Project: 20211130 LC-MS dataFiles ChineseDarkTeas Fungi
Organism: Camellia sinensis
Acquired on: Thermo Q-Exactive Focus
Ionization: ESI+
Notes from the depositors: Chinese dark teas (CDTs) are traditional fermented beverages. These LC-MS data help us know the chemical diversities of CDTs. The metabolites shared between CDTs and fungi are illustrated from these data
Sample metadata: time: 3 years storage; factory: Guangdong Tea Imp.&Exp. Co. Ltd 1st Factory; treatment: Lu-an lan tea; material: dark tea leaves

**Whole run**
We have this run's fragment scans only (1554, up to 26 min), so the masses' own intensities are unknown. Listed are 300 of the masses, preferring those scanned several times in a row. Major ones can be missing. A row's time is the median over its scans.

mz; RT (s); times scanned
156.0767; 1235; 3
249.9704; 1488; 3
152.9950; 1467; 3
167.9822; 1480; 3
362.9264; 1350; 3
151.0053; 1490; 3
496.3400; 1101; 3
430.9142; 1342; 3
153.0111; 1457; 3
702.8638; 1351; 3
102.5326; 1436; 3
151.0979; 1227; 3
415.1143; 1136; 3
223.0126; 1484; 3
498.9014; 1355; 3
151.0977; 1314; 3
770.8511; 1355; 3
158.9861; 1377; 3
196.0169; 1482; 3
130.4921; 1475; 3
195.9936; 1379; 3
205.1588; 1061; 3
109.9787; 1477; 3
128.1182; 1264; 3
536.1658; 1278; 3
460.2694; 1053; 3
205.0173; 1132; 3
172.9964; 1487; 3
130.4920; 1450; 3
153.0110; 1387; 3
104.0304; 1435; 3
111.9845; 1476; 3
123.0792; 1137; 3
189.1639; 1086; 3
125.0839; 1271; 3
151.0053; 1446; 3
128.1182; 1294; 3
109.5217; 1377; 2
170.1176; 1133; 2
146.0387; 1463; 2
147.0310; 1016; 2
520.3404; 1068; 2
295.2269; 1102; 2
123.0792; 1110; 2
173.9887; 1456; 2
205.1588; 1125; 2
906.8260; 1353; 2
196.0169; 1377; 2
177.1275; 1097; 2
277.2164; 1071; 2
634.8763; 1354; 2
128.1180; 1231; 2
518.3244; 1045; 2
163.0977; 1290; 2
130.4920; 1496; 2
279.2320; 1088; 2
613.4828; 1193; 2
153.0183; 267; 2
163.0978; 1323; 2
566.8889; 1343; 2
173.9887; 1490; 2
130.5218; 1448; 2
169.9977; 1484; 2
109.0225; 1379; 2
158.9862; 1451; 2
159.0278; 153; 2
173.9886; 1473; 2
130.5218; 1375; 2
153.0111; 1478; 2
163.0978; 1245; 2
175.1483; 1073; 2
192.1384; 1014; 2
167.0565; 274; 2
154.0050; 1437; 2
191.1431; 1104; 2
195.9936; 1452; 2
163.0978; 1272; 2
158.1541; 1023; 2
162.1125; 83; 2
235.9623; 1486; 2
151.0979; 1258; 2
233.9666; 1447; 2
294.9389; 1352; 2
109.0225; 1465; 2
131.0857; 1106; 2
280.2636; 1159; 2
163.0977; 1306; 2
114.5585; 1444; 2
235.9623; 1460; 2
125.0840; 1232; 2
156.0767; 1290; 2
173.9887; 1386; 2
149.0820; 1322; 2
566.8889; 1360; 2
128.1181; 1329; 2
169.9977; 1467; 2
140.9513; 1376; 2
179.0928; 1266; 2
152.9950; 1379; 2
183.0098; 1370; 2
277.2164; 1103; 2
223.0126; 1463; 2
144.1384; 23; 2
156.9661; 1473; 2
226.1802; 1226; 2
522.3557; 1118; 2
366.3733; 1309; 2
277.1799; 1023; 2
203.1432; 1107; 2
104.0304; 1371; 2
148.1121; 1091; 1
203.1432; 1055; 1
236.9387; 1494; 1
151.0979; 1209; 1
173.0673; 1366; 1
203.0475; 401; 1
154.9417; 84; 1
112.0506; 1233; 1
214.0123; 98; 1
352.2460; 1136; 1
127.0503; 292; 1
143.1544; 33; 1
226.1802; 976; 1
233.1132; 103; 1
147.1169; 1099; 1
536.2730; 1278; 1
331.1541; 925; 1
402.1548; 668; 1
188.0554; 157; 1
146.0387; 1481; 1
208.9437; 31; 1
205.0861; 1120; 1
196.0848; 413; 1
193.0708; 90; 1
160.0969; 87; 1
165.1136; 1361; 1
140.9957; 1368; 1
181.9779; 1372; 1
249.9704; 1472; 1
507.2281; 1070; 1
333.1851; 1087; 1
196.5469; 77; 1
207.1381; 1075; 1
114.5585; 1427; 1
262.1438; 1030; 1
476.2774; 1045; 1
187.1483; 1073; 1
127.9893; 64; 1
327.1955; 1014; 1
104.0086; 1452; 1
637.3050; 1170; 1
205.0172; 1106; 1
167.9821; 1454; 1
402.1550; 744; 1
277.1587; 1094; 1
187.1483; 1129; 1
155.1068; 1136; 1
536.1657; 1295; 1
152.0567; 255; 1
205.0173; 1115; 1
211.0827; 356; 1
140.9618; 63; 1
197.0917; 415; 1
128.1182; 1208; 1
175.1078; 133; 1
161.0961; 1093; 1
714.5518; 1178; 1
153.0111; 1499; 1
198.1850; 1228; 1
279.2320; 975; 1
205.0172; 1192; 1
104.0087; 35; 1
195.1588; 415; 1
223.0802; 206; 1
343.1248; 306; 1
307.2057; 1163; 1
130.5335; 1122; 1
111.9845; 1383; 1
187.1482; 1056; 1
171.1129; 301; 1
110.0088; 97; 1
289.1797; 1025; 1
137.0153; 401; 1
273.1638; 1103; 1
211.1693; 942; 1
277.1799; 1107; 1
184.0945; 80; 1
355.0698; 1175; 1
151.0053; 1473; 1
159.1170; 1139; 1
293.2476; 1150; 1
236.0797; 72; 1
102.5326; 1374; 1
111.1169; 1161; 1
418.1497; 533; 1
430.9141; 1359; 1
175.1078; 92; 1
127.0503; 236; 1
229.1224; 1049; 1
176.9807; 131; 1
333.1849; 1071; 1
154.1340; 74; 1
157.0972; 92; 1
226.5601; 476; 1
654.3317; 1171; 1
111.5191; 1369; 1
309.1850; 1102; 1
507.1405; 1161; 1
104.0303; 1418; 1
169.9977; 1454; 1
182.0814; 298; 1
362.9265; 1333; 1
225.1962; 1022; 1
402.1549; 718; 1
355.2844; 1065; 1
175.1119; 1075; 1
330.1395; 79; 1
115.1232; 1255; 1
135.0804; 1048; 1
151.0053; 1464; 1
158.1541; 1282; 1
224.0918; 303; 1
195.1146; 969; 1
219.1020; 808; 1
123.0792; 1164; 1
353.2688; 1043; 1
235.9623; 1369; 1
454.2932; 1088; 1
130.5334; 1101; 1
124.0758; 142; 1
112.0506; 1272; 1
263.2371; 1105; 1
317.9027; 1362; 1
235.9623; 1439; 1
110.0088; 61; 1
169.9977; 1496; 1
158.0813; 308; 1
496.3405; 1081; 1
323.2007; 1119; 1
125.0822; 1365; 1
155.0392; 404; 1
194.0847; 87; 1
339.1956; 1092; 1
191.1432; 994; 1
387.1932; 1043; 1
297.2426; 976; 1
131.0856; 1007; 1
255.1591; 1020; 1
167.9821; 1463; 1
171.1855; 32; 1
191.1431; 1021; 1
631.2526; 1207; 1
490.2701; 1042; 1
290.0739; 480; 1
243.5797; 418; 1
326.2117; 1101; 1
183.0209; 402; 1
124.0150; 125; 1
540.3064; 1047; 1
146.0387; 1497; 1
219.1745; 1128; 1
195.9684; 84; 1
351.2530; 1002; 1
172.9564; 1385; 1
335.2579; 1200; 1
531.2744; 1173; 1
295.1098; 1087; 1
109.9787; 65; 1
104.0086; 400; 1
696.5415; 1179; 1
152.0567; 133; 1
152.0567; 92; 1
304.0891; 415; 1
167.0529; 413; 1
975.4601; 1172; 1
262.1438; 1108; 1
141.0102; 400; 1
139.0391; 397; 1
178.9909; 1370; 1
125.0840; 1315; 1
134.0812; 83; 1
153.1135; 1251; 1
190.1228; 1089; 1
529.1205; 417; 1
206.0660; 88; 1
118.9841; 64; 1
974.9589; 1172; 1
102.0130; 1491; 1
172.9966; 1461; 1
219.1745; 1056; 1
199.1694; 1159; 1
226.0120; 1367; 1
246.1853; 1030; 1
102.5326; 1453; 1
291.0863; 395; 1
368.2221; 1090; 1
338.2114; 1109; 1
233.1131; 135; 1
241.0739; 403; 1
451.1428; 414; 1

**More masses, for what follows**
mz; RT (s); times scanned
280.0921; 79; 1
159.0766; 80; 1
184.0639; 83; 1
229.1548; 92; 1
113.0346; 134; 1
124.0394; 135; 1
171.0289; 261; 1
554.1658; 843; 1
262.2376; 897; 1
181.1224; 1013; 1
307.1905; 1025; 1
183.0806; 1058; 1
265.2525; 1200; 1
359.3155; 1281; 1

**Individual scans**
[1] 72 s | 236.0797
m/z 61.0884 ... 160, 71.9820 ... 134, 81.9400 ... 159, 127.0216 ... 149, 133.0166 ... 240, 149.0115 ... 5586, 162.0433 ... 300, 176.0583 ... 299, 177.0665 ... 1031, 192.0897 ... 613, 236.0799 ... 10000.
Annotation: [M+K]+ of C9H15N3O2; best candidate, uncertain: Hercynine, C[N+](C)(C)C(Cc1cnc[nH]1)C(=O)[O-]. Likely class: Carboxylic acids and derivatives. This ion alone may not settle the call.
Peaks: m/z 133.0166 C5H6KN2+ | m/z 149.0115 C5H6KN2O+ | m/z 162.0433 C6H9KN3+ | m/z 176.0583 C7H11KN3+ | m/z 192.0897 C8H15KN3+ | m/z 236.0799 C9H15KN3O2+ precursor

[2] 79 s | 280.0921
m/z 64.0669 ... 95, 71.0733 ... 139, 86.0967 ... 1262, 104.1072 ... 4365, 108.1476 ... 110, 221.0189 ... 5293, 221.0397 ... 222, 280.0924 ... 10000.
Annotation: Best structure, with high confidence: Glycero-3-phosphocholine, C[N+](C)(C)CCOP(=O)([O-])OCC(O)CO (C8H20NO6P, [M+Na]+). Likely class: Glycerophospholipids.
Peaks: m/z 86.0967 C5H12N+ | m/z 104.1072 C5H14NO+ choline | m/z 221.0189 C5H11NaO6P+ | m/z 280.0924 C8H20NNaO6P+ precursor
Candidates for C8H20NO6P [M+Na]+, with the chance of each: Glycero-3-phosphocholine, C[N+](C)(C)CCOP(=O)([O-])OCC(O)CO 98% | none of these 2%

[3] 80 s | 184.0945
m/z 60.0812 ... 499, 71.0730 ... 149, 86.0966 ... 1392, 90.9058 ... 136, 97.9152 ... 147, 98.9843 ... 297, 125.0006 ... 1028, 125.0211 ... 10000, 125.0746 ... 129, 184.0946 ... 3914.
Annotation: [M+Na]+ of C7H15NO3; best candidate, uncertain: Carnitine, C[N+](C)(C)CC(O)CC(=O)O.
Peaks: m/z 60.0812 C3H10N+ | m/z 86.0966 C5H12N+ | m/z 125.0211 C4H6NaO3+ | m/z 184.0946 C7H15NNaO3+ precursor
Candidates for C7H16NO3 [M+Na]+, with the chance of each: Carnitine, C[N+](C)(C)CC(O)CC(=O)O 64% | none of these 36%

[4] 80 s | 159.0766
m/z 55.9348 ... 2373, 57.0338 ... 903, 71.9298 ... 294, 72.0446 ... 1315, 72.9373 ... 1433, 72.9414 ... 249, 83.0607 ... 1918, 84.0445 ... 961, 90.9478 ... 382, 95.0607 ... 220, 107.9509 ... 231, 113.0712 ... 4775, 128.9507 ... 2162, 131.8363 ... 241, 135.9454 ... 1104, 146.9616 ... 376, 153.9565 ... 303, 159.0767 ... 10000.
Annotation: [M+H]+ of C6H10N2O3; best candidate, uncertain: 5-hydroxyectoine, CC1=NC(C(=O)O)C(O)CN1.
Peaks: m/z 57.0338 C3H5O+ | m/z 72.0446 C3H6NO+ | m/z 83.0607 C4H7N2+ | m/z 84.0445 C4H6NO+ | m/z 95.0607 C5H7N2+ | m/z 113.0712 C5H9N2O+ | m/z 159.0767 C6H11N2O3+ precursor
Candidates for C6H10N2O3 [M+H]+, with the chance of each: 5-hydroxyectoine, CC1=NC(C(=O)O)C(O)CN1 60% | none of these 40%

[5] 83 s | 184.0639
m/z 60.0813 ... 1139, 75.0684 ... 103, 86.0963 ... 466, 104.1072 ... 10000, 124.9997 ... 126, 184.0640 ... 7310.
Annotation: Likely choline sulfate, C[N+](C)(C)CCOS(=O)(=O)[O-] (C5H13NO4S, [M+H]+). Likely class: Organic sulfuric acids and derivatives.
Peaks: m/z 60.0813 C3H10N+ protonated trimethylamine | m/z 86.0963 C5H12N+ | m/z 104.1072 C5H14NO+ choline | m/z 184.0640 C5H14NO4S+ precursor
Candidates for C5H13NO4S [M+H]+, with the chance of each: choline sulfate, C[N+](C)(C)CCOS(=O)(=O)[O-] 82% | none of these 18%

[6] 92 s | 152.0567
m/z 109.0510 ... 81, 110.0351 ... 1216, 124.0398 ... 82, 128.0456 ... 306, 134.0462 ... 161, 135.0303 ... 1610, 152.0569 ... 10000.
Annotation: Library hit: guanine; C5H5N5O; [M+H]+; Nc1nc(=O)c2[nH]cnc2[nH]1. No standard was run, so an isomer is possible. (Organoheterocyclic compounds / Imidazopyrimidines).
Peaks: m/z 109.0510 C4H5N4+ | m/z 110.0351 C4H4N3O+ | m/z 134.0462 C5H4N5+ | m/z 135.0303 C5H3N4O+ | m/z 152.0569 C5H6N5O+ precursor

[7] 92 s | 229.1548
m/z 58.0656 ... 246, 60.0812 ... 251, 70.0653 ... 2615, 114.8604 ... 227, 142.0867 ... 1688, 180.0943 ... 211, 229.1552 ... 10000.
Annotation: Tentatively Tmap, CC(C(=O)N1CCCC1C(=O)[O-])[N+](C)(C)C or a related isomer (C11H21N2O3, [M]+). Likely class: Carboxylic acids and derivatives.
Peaks: m/z 58.0656 C3H8N+ | m/z 60.0812 C3H10N+ | m/z 70.0653 C4H8N+ | m/z 142.0867 C7H12NO2+ | m/z 229.1552 C11H21N2O3+ precursor
Candidates for C11H20N2O3 [M]+, with the chance of each: Tmap, CC(C(=O)N1CCCC1C(=O)[O-])[N+](C)(C)C 44% | none of these 56%

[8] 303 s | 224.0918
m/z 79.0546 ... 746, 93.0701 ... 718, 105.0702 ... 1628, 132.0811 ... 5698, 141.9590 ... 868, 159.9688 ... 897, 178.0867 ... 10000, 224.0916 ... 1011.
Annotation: [M+H]+ of C11H13NO4; best candidate, uncertain: 2-(carboxymethylamino)-3-phenylpropanoic acid, O=C(O)CNC(Cc1ccccc1)C(=O)O. Likely class: Carboxylic acids and derivatives.
Peaks: m/z 79.0546 C6H7+ | m/z 93.0701 C7H9+ | m/z 105.0702 C8H9+ | m/z 132.0811 C9H10N+ | m/z 178.0867 C10H12NO2+ | m/z 224.0916 C11H14NO4+ precursor
Candidates for C11H13NO4 [M+H]+, with the chance of each: 2-(carboxymethylamino)-3-phenylpropanoic acid, O=C(O)CNC(Cc1ccccc1)C(=O)O 52% | none of these 48%

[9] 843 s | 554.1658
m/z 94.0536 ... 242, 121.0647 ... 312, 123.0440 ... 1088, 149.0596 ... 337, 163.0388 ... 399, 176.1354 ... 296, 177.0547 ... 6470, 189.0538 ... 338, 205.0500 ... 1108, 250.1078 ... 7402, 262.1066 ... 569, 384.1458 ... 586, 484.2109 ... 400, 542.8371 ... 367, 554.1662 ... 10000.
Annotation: [M+H]+ of C28H27NO11. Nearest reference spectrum Purines I-IV gallate, CCN1C(=O)CCC1c1c(O)cc(O)c2c1OC(c1ccc(O)c(O)c1)C(OC(=O)c1cc(O)c(O)c(O)c1)C2; the fit is partial, so an isomer is as likely.
Peaks: m/z 123.0440 C7H7O2+ | m/z 177.0547 C10H9O3+ | m/z 205.0500 C11H9O4+ | m/z 250.1078 C13H16NO4+ | m/z 384.1458 C21H22NO6+ | m/z 554.1662 C28H28NO11+ precursor

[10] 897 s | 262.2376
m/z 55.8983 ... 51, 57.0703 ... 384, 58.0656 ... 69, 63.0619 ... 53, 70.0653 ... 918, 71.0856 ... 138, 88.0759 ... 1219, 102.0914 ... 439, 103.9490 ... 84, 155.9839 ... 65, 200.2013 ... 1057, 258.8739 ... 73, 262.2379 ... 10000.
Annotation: [M+H]+ of C14H31NO3; best candidate, uncertain: 2-[2-(2-hydroxyethoxy)ethyl-octylamino]ethanol, CCCCCCCCN(CCO)CCOCCO. Likely class: Organonitrogen compounds.
Peaks: m/z 57.0703 C4H9+ | m/z 58.0656 C3H8N+ | m/z 70.0653 C4H8N+ | m/z 71.0856 C5H11+ | m/z 88.0759 C4H10NO+ | m/z 102.0914 C5H12NO+ | m/z 200.2013 C12H26NO+ | m/z 262.2379 C14H32NO3+ precursor
Candidates for C14H31NO3 [M+H]+, with the chance of each: 2-[2-(2-hydroxyethoxy)ethyl-octylamino]ethanol, CCCCCCCCN(CCO)CCOCCO 68% | none of these 32%

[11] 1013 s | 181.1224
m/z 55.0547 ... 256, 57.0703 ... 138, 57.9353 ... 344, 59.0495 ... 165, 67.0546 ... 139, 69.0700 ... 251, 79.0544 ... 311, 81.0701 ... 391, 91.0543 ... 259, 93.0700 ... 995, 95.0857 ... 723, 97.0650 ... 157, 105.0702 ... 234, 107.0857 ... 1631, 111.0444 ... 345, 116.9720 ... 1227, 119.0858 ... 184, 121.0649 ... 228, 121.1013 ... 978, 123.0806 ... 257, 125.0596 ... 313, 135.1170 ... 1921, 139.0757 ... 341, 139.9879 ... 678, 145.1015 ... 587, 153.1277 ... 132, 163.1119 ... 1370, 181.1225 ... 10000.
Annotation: Level 2: Dihydroactinidiolide | C11H16O2 | [M+H]+ | CC1(C)CCCC2(C)OC(=O)C=C12 Regioisomers cannot be ruled out by MS2. (Organoheterocyclic compounds / Benzofurans).
Peaks: m/z 55.0547 C4H7+ | m/z 57.0703 C4H9+ | m/z 59.0495 C3H7O+ | m/z 67.0546 C5H7+ | m/z 69.0700 C5H9+ | m/z 79.0544 C6H7+ | m/z 81.0701 C6H9+ | m/z 91.0543 C7H7+ | m/z 93.0700 C7H9+ | m/z 95.0857 C7H11+ | m/z 97.0650 C6H9O+ | m/z 105.0702 C8H9+ | m/z 107.0857 C8H11+ | m/z 111.0444 C6H7O2+ | m/z 119.0858 C9H11+ | m/z 121.0649 C8H9O+ | m/z 121.1013 C9H13+ | m/z 123.0806 C8H11O+ | m/z 125.0596 C7H9O2+ | m/z 135.1170 C10H15+ | m/z 139.0757 C8H11O2+ | m/z 145.1015 C11H13+ | m/z 153.1277 C10H17O+ | m/z 163.1119 C11H15O+ | m/z 181.1225 C11H17O2+ precursor

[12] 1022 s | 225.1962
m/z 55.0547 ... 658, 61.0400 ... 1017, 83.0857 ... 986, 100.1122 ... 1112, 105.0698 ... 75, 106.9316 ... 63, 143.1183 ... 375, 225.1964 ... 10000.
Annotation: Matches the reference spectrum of Dicyclohexylurea. Formula C13H24N2O, ion [M+H]+, structure O=C(NC1CCCCC1)NC1CCCCC1. (Organic acids and derivatives > Organic carbonic acids and derivatives).
Peaks: m/z 55.0547 C4H7+ | m/z 83.0857 C6H11+ | m/z 100.1122 C6H14N+ | m/z 143.1183 C7H15N2O+ | m/z 225.1964 C13H25N2O+ precursor

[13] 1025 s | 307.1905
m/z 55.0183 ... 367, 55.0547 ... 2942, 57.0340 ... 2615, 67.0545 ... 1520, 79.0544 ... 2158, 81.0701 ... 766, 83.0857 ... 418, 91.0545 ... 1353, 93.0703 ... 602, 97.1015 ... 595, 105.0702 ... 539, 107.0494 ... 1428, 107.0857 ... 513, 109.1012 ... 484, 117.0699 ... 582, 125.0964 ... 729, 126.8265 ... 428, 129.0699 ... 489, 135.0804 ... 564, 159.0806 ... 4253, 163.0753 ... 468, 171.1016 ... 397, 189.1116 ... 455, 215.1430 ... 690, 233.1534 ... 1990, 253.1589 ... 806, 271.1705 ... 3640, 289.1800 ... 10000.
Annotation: A weak lead: FA 18:5;O2, C18H26O4, [M+H]+.
Peaks: m/z 55.0547 C4H7+ | m/z 57.0340 C3H5O+ | m/z 67.0545 C5H7+ | m/z 79.0544 C6H7+ | m/z 81.0701 C6H9+ | m/z 83.0857 C6H11+ | m/z 91.0545 C7H7+ | m/z 93.0703 C7H9+ | m/z 97.1015 C7H13+ | m/z 105.0702 C8H9+ | m/z 107.0494 C7H7O+ | m/z 107.0857 C8H11+ | m/z 109.1012 C8H13+ | m/z 117.0699 C9H9+ | m/z 125.0964 C8H13O+ | m/z 129.0699 C10H9+ | m/z 135.0804 C9H11O+ | m/z 159.0806 C11H11O+ | m/z 163.0753 C10H11O2+ | m/z 189.1116 C9H17O4+ | m/z 215.1430 C15H19O+ | m/z 233.1534 C15H21O2+ | m/z 253.1589 C18H21O+ | m/z 271.1705 C18H23O2+ | m/z 289.1800 C18H25O3+

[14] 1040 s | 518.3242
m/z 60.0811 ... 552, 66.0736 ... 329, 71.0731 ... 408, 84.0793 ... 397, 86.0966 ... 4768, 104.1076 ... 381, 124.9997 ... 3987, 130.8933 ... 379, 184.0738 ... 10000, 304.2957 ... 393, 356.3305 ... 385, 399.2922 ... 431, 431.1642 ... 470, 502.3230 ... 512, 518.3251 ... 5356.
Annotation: lysophosphatidylcholine; LPC 18:3; C26H48NO7P; [M+H]+. Double-bond position and branching are not determined.
Peaks: m/z 60.0811 C3H10N+ | m/z 86.0966 C5H12N+ | m/z 124.9997 C2H6O4P+ | m/z 184.0738 C5H15NO4P+ | m/z 518.3251 C26H49NO7P+ precursor

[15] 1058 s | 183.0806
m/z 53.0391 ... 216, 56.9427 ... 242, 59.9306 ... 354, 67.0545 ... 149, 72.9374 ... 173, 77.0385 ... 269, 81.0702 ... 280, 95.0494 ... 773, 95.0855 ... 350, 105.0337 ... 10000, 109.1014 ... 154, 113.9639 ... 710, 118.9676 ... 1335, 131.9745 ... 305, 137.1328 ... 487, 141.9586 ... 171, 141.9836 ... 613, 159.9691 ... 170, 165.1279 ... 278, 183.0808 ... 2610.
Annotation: Likely Benzophenone, O=C(c1ccccc1)c1ccccc1 (C13H10O, [M+H]+). Likely class: Benzene and substituted derivatives.
Peaks: m/z 95.0494 C6H7O+ | m/z 105.0337 C7H5O+ benzoyl | m/z 183.0808 C13H11O+ precursor
Candidates for C13H10O [M+H]+, with the chance of each: Benzophenone, O=C(c1ccccc1)c1ccccc1 88% | none of these 12%

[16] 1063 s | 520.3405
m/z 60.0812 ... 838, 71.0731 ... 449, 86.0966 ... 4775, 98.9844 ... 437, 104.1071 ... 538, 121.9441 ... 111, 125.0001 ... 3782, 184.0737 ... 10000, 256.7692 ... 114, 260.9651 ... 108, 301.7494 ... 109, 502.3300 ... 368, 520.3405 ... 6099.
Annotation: Fragments are those of a lysophosphatidylcholine. Mass fits LPC 18:2, C26H50NO7P, as [M+H]+.
Peaks: m/z 60.0812 C3H10N+ | m/z 86.0966 C5H12N+ | m/z 98.9844 H4O4P+ | m/z 104.1071 C5H14NO+ | m/z 125.0001 C2H6O4P+ | m/z 184.0737 C5H15NO4P+ | m/z 520.3405 C26H51NO7P+ precursor

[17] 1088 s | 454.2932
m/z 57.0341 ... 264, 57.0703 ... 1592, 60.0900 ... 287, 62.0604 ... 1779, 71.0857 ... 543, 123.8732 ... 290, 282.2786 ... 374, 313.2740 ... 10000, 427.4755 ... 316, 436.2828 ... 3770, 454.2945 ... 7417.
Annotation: Lipid: LPE 16:0 (C21H44NO7P, [M+H]+). Branching and the place of the chain on the backbone are not determined.
Peaks: m/z 57.0703 C4H9+ | m/z 62.0604 C2H8NO+ | m/z 71.0857 C5H11+ | m/z 313.2740 C19H37O3+ | m/z 436.2828 C21H43NO6P+ | m/z 454.2945 C21H45NO7P+ precursor

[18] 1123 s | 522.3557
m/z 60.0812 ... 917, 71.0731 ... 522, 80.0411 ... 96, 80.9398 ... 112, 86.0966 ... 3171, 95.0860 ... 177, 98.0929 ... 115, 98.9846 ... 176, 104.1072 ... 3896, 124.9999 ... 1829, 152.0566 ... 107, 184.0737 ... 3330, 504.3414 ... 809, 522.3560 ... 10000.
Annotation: LPC 18:1, C26H52NO7P, [M+H]+; lysophosphatidylcholine by its class-specific fragments.
Peaks: m/z 60.0812 C3H10N+ | m/z 86.0966 C5H12N+ | m/z 95.0860 C7H11+ | m/z 98.9846 H4O4P+ | m/z 104.1072 C5H14NO+ | m/z 124.9999 C2H6O4P+ | m/z 184.0737 C5H15NO4P+ | m/z 522.3560 C26H53NO7P+ precursor

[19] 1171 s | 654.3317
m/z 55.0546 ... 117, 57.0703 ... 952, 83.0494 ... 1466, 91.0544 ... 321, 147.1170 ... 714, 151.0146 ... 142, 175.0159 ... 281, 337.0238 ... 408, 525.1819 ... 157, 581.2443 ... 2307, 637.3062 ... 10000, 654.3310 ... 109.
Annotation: [M+NH4]+ of C33H50O8P2; best candidate, uncertain: CC(C)(C)c1ccc(OP2(=O)OCC3(CO2)COP(=O)(Oc2ccc(C(C)(C)C)cc2C(C)(C)C)OC3)c(C(C)(C)C)c1.
Peaks: m/z 57.0703 C4H9+ | m/z 83.0494 C5H7O+ | m/z 147.1170 C11H15+ | m/z 337.0238 C11H15O8P2+ | m/z 581.2443 C29H43O8P2+ | m/z 637.3062 C33H51O8P2+ | m/z 654.3310 C33H54NO8P2+ precursor
Candidates for C33H50O8P2 [M+NH4]+, with the chance of each: CC(C)(C)c1ccc(OP2(=O)OCC3(CO2)COP(=O)(Oc2ccc(C(C)(C)C)cc2C(C)(C)C)OC3)c(C(C)(C)C)c1 61% | none of these 39%

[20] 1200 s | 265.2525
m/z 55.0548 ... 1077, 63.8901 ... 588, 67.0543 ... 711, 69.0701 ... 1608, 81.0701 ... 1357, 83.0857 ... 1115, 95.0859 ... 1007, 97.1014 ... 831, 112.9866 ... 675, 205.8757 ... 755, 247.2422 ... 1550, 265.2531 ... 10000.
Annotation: A weak lead: FA 18:1, C18H34O2, [M+H-H2O]+. This scan alone may not settle the call.
Peaks: m/z 55.0548 C4H7+ | m/z 67.0543 C5H7+ | m/z 69.0701 C5H9+ | m/z 81.0701 C6H9+ | m/z 83.0857 C6H11+ | m/z 95.0859 C7H11+ | m/z 97.1014 C7H13+ | m/z 247.2422 C18H31+ | m/z 265.2531 C18H33O+ precursor

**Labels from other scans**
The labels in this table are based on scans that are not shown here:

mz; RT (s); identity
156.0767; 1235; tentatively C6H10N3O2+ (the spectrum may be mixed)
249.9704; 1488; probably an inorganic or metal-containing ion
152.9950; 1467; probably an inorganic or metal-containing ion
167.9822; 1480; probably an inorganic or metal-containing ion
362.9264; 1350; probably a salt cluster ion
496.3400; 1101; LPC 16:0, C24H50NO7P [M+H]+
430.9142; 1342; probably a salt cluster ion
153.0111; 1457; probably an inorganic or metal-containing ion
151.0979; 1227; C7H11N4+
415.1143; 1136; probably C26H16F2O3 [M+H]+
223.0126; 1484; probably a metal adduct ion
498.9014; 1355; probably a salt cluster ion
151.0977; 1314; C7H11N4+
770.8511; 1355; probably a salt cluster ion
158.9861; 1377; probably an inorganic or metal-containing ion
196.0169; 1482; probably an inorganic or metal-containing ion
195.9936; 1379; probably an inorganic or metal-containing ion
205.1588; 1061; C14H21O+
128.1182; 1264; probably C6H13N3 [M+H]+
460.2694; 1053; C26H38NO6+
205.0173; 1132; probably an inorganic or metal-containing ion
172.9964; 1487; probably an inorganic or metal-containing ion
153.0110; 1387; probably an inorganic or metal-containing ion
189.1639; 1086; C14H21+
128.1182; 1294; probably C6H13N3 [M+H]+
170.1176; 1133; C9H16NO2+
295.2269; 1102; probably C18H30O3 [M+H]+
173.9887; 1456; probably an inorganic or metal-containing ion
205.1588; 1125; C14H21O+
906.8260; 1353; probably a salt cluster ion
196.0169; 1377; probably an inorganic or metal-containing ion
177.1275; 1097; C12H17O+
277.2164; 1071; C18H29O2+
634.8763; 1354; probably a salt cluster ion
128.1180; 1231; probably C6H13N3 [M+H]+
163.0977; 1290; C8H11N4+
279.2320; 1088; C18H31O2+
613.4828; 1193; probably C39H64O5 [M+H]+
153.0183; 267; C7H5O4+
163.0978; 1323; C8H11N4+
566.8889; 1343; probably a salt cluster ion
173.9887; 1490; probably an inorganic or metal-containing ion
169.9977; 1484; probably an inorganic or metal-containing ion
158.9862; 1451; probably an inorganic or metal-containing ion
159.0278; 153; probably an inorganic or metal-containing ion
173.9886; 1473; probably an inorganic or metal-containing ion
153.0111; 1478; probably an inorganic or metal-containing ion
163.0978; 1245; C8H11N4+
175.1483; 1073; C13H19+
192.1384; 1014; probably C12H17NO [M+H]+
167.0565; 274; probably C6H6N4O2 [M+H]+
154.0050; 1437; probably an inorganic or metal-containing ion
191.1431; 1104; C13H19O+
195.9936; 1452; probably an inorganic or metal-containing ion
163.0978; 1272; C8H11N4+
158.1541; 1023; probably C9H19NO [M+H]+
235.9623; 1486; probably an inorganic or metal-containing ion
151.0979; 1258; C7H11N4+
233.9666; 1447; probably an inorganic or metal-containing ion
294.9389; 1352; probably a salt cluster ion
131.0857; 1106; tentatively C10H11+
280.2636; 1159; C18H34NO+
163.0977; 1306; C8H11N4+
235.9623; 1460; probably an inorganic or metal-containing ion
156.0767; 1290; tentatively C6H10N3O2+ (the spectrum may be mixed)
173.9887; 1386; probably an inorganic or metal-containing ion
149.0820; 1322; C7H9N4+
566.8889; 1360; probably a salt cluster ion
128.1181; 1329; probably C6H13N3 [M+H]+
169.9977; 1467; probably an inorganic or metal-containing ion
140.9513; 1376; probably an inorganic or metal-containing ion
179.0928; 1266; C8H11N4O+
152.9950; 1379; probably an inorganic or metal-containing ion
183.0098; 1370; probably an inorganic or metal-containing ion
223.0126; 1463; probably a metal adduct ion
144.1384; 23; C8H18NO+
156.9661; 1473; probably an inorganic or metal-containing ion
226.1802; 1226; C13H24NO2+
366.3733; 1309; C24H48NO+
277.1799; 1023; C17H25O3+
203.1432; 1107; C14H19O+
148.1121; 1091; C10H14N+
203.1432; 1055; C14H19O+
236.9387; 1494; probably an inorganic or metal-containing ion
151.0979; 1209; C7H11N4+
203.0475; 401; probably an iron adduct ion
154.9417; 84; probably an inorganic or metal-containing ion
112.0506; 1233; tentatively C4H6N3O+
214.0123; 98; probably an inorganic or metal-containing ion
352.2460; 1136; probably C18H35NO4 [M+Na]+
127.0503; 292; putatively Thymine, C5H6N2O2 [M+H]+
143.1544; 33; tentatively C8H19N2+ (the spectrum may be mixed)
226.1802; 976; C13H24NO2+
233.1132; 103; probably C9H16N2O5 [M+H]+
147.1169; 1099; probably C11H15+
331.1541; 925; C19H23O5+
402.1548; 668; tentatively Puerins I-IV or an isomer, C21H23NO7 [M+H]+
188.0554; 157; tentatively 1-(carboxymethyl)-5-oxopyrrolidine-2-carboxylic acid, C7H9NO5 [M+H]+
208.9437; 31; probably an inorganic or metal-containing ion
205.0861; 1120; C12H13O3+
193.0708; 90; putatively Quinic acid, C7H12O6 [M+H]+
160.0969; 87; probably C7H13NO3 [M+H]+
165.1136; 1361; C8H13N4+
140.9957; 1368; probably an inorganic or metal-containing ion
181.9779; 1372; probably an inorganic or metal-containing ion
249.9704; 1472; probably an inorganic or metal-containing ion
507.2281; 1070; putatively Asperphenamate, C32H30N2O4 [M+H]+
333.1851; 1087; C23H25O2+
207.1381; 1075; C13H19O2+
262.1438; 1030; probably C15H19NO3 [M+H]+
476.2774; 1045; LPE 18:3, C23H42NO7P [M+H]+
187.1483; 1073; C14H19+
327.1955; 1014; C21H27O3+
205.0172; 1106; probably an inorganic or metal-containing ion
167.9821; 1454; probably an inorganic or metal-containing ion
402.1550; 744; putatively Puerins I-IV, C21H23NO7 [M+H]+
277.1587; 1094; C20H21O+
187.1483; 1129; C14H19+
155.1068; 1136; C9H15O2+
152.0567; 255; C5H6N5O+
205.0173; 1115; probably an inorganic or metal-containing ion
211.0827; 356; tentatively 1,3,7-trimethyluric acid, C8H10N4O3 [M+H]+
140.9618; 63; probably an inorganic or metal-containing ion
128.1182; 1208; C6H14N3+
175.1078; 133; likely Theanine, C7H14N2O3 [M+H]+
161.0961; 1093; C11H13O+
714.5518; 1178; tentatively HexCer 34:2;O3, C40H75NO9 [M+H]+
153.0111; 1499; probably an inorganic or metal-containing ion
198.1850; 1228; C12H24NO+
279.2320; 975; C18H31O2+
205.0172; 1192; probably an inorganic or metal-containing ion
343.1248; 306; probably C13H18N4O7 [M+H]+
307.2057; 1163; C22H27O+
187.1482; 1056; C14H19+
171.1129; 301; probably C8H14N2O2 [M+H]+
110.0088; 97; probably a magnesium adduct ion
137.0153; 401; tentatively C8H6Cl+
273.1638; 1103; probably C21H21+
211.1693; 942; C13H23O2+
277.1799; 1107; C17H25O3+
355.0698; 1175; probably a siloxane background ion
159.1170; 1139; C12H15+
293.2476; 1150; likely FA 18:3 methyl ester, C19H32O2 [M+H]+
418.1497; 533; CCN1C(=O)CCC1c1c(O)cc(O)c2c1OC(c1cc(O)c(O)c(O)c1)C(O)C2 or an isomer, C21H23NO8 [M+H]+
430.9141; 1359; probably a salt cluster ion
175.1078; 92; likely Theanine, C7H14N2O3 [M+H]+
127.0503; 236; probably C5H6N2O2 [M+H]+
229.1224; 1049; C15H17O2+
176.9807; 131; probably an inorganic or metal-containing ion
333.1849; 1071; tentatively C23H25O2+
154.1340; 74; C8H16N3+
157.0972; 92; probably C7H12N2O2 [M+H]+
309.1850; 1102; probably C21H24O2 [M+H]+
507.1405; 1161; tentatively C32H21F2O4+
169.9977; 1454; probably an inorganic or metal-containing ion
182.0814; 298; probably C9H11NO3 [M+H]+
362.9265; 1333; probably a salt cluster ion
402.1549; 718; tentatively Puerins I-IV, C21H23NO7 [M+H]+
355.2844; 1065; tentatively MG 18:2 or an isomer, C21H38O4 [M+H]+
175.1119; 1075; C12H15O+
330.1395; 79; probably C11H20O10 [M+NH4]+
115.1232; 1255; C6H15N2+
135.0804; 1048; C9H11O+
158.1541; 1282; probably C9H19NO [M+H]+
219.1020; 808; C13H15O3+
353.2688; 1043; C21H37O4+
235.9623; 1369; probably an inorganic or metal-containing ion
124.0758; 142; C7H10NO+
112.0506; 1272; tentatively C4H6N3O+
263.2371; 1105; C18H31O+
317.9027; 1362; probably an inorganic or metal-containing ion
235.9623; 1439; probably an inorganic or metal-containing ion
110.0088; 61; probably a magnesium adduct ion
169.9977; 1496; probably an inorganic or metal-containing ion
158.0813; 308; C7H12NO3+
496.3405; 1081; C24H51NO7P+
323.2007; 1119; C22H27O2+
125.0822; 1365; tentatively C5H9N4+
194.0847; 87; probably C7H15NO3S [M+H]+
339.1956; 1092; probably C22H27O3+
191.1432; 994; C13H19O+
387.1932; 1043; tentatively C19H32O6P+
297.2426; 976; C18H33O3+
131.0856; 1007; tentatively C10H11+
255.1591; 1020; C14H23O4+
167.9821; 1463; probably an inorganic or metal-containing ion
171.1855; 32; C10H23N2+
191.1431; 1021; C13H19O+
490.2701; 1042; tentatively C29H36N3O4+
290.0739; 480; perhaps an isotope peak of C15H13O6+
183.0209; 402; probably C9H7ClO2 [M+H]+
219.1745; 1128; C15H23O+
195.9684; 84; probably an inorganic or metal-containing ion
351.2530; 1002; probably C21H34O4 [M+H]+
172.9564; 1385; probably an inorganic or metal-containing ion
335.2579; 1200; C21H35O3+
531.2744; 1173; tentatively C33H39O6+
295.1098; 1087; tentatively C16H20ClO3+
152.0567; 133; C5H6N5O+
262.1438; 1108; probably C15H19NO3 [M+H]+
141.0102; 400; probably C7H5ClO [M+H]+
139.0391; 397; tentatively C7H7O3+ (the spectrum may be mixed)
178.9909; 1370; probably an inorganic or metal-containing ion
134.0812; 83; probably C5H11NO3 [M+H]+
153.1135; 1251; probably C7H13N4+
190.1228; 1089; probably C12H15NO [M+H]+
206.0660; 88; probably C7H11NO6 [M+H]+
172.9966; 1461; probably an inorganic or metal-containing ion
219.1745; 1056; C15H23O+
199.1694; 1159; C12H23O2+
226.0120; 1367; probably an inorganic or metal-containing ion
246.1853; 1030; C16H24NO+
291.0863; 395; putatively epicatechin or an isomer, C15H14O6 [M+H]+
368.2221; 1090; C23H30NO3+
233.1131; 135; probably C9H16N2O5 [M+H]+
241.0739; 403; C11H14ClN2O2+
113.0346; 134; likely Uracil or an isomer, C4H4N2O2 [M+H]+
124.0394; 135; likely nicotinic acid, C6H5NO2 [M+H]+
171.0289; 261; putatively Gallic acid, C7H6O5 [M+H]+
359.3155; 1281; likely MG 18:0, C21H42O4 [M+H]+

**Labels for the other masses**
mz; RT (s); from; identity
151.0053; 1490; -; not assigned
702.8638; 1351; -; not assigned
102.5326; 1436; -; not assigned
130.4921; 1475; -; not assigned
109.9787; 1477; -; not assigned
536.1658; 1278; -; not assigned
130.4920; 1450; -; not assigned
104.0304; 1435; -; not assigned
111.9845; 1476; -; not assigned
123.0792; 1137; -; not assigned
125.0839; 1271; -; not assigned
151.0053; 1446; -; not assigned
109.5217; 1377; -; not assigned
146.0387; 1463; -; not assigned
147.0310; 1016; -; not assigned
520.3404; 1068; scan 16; LPC 18:2, C26H50NO7P [M+H]+
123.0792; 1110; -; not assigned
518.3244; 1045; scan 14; LPC 18:3, C26H48NO7P [M+H]+
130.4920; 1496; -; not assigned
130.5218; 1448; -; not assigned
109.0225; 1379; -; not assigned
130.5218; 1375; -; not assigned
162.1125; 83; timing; probably [M+H]+ of the molecule that gives 184.0945 (tentatively Carnitine)
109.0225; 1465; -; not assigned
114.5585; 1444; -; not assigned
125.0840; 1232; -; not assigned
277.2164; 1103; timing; probably [M+H-H2O]+ of the molecule that gives 295.2269 (C18H30O3)
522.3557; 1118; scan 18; LPC 18:1, C26H52NO7P [M+H]+
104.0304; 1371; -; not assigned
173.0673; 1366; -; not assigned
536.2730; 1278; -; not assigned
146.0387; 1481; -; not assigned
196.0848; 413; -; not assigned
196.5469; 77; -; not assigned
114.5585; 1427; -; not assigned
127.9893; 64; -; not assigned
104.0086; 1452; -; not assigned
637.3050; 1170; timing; probably [M+H]+ of the molecule that gives 654.3317 (C33H50O8P2), usually a lab contaminant
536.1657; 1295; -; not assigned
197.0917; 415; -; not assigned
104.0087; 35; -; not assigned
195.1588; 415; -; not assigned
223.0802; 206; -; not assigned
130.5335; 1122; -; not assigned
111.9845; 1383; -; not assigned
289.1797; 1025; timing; probably [M+H-H2O]+ of the molecule that gives 307.1905 (tentatively FA 18:5;O2)
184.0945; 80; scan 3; tentatively Carnitine, C7H15NO3 [M+Na]+
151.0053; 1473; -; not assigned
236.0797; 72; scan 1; tentatively Hercynine, C9H15N3O2 [M+K]+
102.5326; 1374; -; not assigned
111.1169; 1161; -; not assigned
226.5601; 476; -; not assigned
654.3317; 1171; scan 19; tentatively CC(C)(C)c1ccc(OP2(=O)OCC3(CO2)COP(=O)(Oc2ccc(C(C)(C)C)cc2C(C)(C)C)OC3)c(C(C)(C)C)c1, C33H50O8P2 [M+NH4]+, usually a lab contaminant
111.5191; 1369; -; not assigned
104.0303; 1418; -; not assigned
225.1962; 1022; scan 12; putatively Dicyclohexylurea, C13H24N2O [M+H]+, usually a lab contaminant
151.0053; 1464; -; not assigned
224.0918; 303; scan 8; tentatively 2-(carboxymethylamino)-3-phenylpropanoic acid, C11H13NO4 [M+H]+
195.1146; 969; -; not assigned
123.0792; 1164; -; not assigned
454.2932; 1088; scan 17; LPE 16:0, C21H44NO7P [M+H]+
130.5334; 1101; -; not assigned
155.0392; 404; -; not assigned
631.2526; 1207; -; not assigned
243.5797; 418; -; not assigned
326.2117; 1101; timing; probably [M+NH4]+ of the molecule that gives 309.1850 (C21H24O2)
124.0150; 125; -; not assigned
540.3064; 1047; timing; probably [M+Na]+ of the molecule that gives 518.3244 (LPC 18:3)
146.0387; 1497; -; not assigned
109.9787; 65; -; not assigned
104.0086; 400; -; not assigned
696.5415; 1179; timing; probably [M+H-H2O]+ of the molecule that gives 714.5518 (tentatively HexCer 34:2;O3)
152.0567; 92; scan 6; putatively guanine, C5H5N5O [M+H]+
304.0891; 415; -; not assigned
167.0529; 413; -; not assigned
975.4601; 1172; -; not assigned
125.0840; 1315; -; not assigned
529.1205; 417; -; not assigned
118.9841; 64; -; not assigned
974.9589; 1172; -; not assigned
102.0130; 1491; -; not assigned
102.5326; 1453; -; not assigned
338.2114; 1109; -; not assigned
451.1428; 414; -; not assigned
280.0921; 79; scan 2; Glycero-3-phosphocholine, C8H20NO6P [M+Na]+
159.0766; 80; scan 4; tentatively 5-hydroxyectoine, C6H10N2O3 [M+H]+
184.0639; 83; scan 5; likely choline sulfate, C5H13NO4S [M+H]+
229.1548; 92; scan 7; tentatively Tmap or an isomer, C11H21N2O3 [M]+
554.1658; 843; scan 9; tentatively Purines I-IV gallate or an isomer, C28H27NO11 [M+H]+
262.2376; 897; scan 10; tentatively 2-[2-(2-hydroxyethoxy)ethyl-octylamino]ethanol, C14H31NO3 [M+H]+, usually a lab contaminant
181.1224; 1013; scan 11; putatively Dihydroactinidiolide, C11H16O2 [M+H]+
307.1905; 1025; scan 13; tentatively FA 18:5;O2, C18H26O4 [M+H]+
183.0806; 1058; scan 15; likely Benzophenone, C13H10O [M+H]+, usually a lab contaminant
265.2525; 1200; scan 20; tentatively FA 18:1, C18H34O2 [M+H-H2O]+

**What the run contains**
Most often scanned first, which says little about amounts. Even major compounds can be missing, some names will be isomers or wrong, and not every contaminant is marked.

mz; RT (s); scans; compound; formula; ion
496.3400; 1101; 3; LPC 16:0; C24H50NO7P; [M+H]+
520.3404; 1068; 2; LPC 18:2; C26H50NO7P; [M+H]+
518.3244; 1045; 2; LPC 18:3; C26H48NO7P; [M+H]+
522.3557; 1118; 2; LPC 18:1; C26H52NO7P; [M+H]+
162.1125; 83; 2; tentatively Carnitine; C7H15NO3; probably [M+H]+
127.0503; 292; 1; putatively Thymine; C5H6N2O2; [M+H]+
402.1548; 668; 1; tentatively Puerins I-IV or an isomer; C21H23NO7; [M+H]+
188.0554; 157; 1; tentatively 1-(carboxymethyl)-5-oxopyrrolidine-2-carboxylic acid; C7H9NO5; [M+H]+
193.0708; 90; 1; putatively Quinic acid; C7H12O6; [M+H]+
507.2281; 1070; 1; putatively Asperphenamate; C32H30N2O4; [M+H]+
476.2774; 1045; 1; LPE 18:3; C23H42NO7P; [M+H]+
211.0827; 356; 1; tentatively 1,3,7-trimethyluric acid; C8H10N4O3; [M+H]+
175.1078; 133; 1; likely Theanine; C7H14N2O3; [M+H]+
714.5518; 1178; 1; tentatively HexCer 34:2;O3; C40H75NO9; [M+H]+
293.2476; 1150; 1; likely FA 18:3 methyl ester; C19H32O2; [M+H]+
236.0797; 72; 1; tentatively Hercynine; C9H15N3O2; [M+K]+
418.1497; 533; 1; CCN1C(=O)CCC1c1c(O)cc(O)c2c1OC(c1cc(O)c(O)c(O)c1)C(O)C2 or an isomer; C21H23NO8; [M+H]+
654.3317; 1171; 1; tentatively CC(C)(C)c1ccc(OP2(=O)OCC3(CO2)COP(=O)(Oc2ccc(C(C)(C)C)cc2C(C)(C)C)OC3)c(C(C)(C)C)c1, usually a lab contaminant; C33H50O8P2; [M+NH4]+
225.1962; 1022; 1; putatively Dicyclohexylurea, usually a lab contaminant; C13H24N2O; [M+H]+
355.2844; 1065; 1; tentatively MG 18:2 or an isomer; C21H38O4; [M+H]+
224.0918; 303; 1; tentatively 2-(carboxymethylamino)-3-phenylpropanoic acid; C11H13NO4; [M+H]+
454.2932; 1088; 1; LPE 16:0; C21H44NO7P; [M+H]+
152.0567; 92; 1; putatively guanine; C5H5N5O; [M+H]+
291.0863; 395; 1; putatively epicatechin or an isomer; C15H14O6; [M+H]+
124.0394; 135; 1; likely nicotinic acid; C6H5NO2; [M+H]+
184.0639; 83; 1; likely choline sulfate; C5H13NO4S; [M+H]+
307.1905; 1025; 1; tentatively FA 18:5;O2; C18H26O4; [M+H]+
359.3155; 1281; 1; likely MG 18:0; C21H42O4; [M+H]+
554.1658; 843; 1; tentatively Purines I-IV gallate or an isomer; C28H27NO11; [M+H]+
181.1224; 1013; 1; putatively Dihydroactinidiolide; C11H16O2; [M+H]+
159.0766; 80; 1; tentatively 5-hydroxyectoine; C6H10N2O3; [M+H]+
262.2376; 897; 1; tentatively 2-[2-(2-hydroxyethoxy)ethyl-octylamino]ethanol, usually a lab contaminant; C14H31NO3; [M+H]+
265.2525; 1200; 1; tentatively FA 18:1; C18H34O2; [M+H-H2O]+
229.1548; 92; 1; tentatively Tmap or an isomer; C11H21N2O3; [M]+
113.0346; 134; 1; likely Uracil or an isomer; C4H4N2O2; [M+H]+
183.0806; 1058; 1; likely Benzophenone, usually a lab contaminant; C13H10O; [M+H]+
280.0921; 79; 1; Glycero-3-phosphocholine; C8H20NO6P; [M+Na]+
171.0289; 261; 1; putatively Gallic acid; C7H6O5; [M+H]+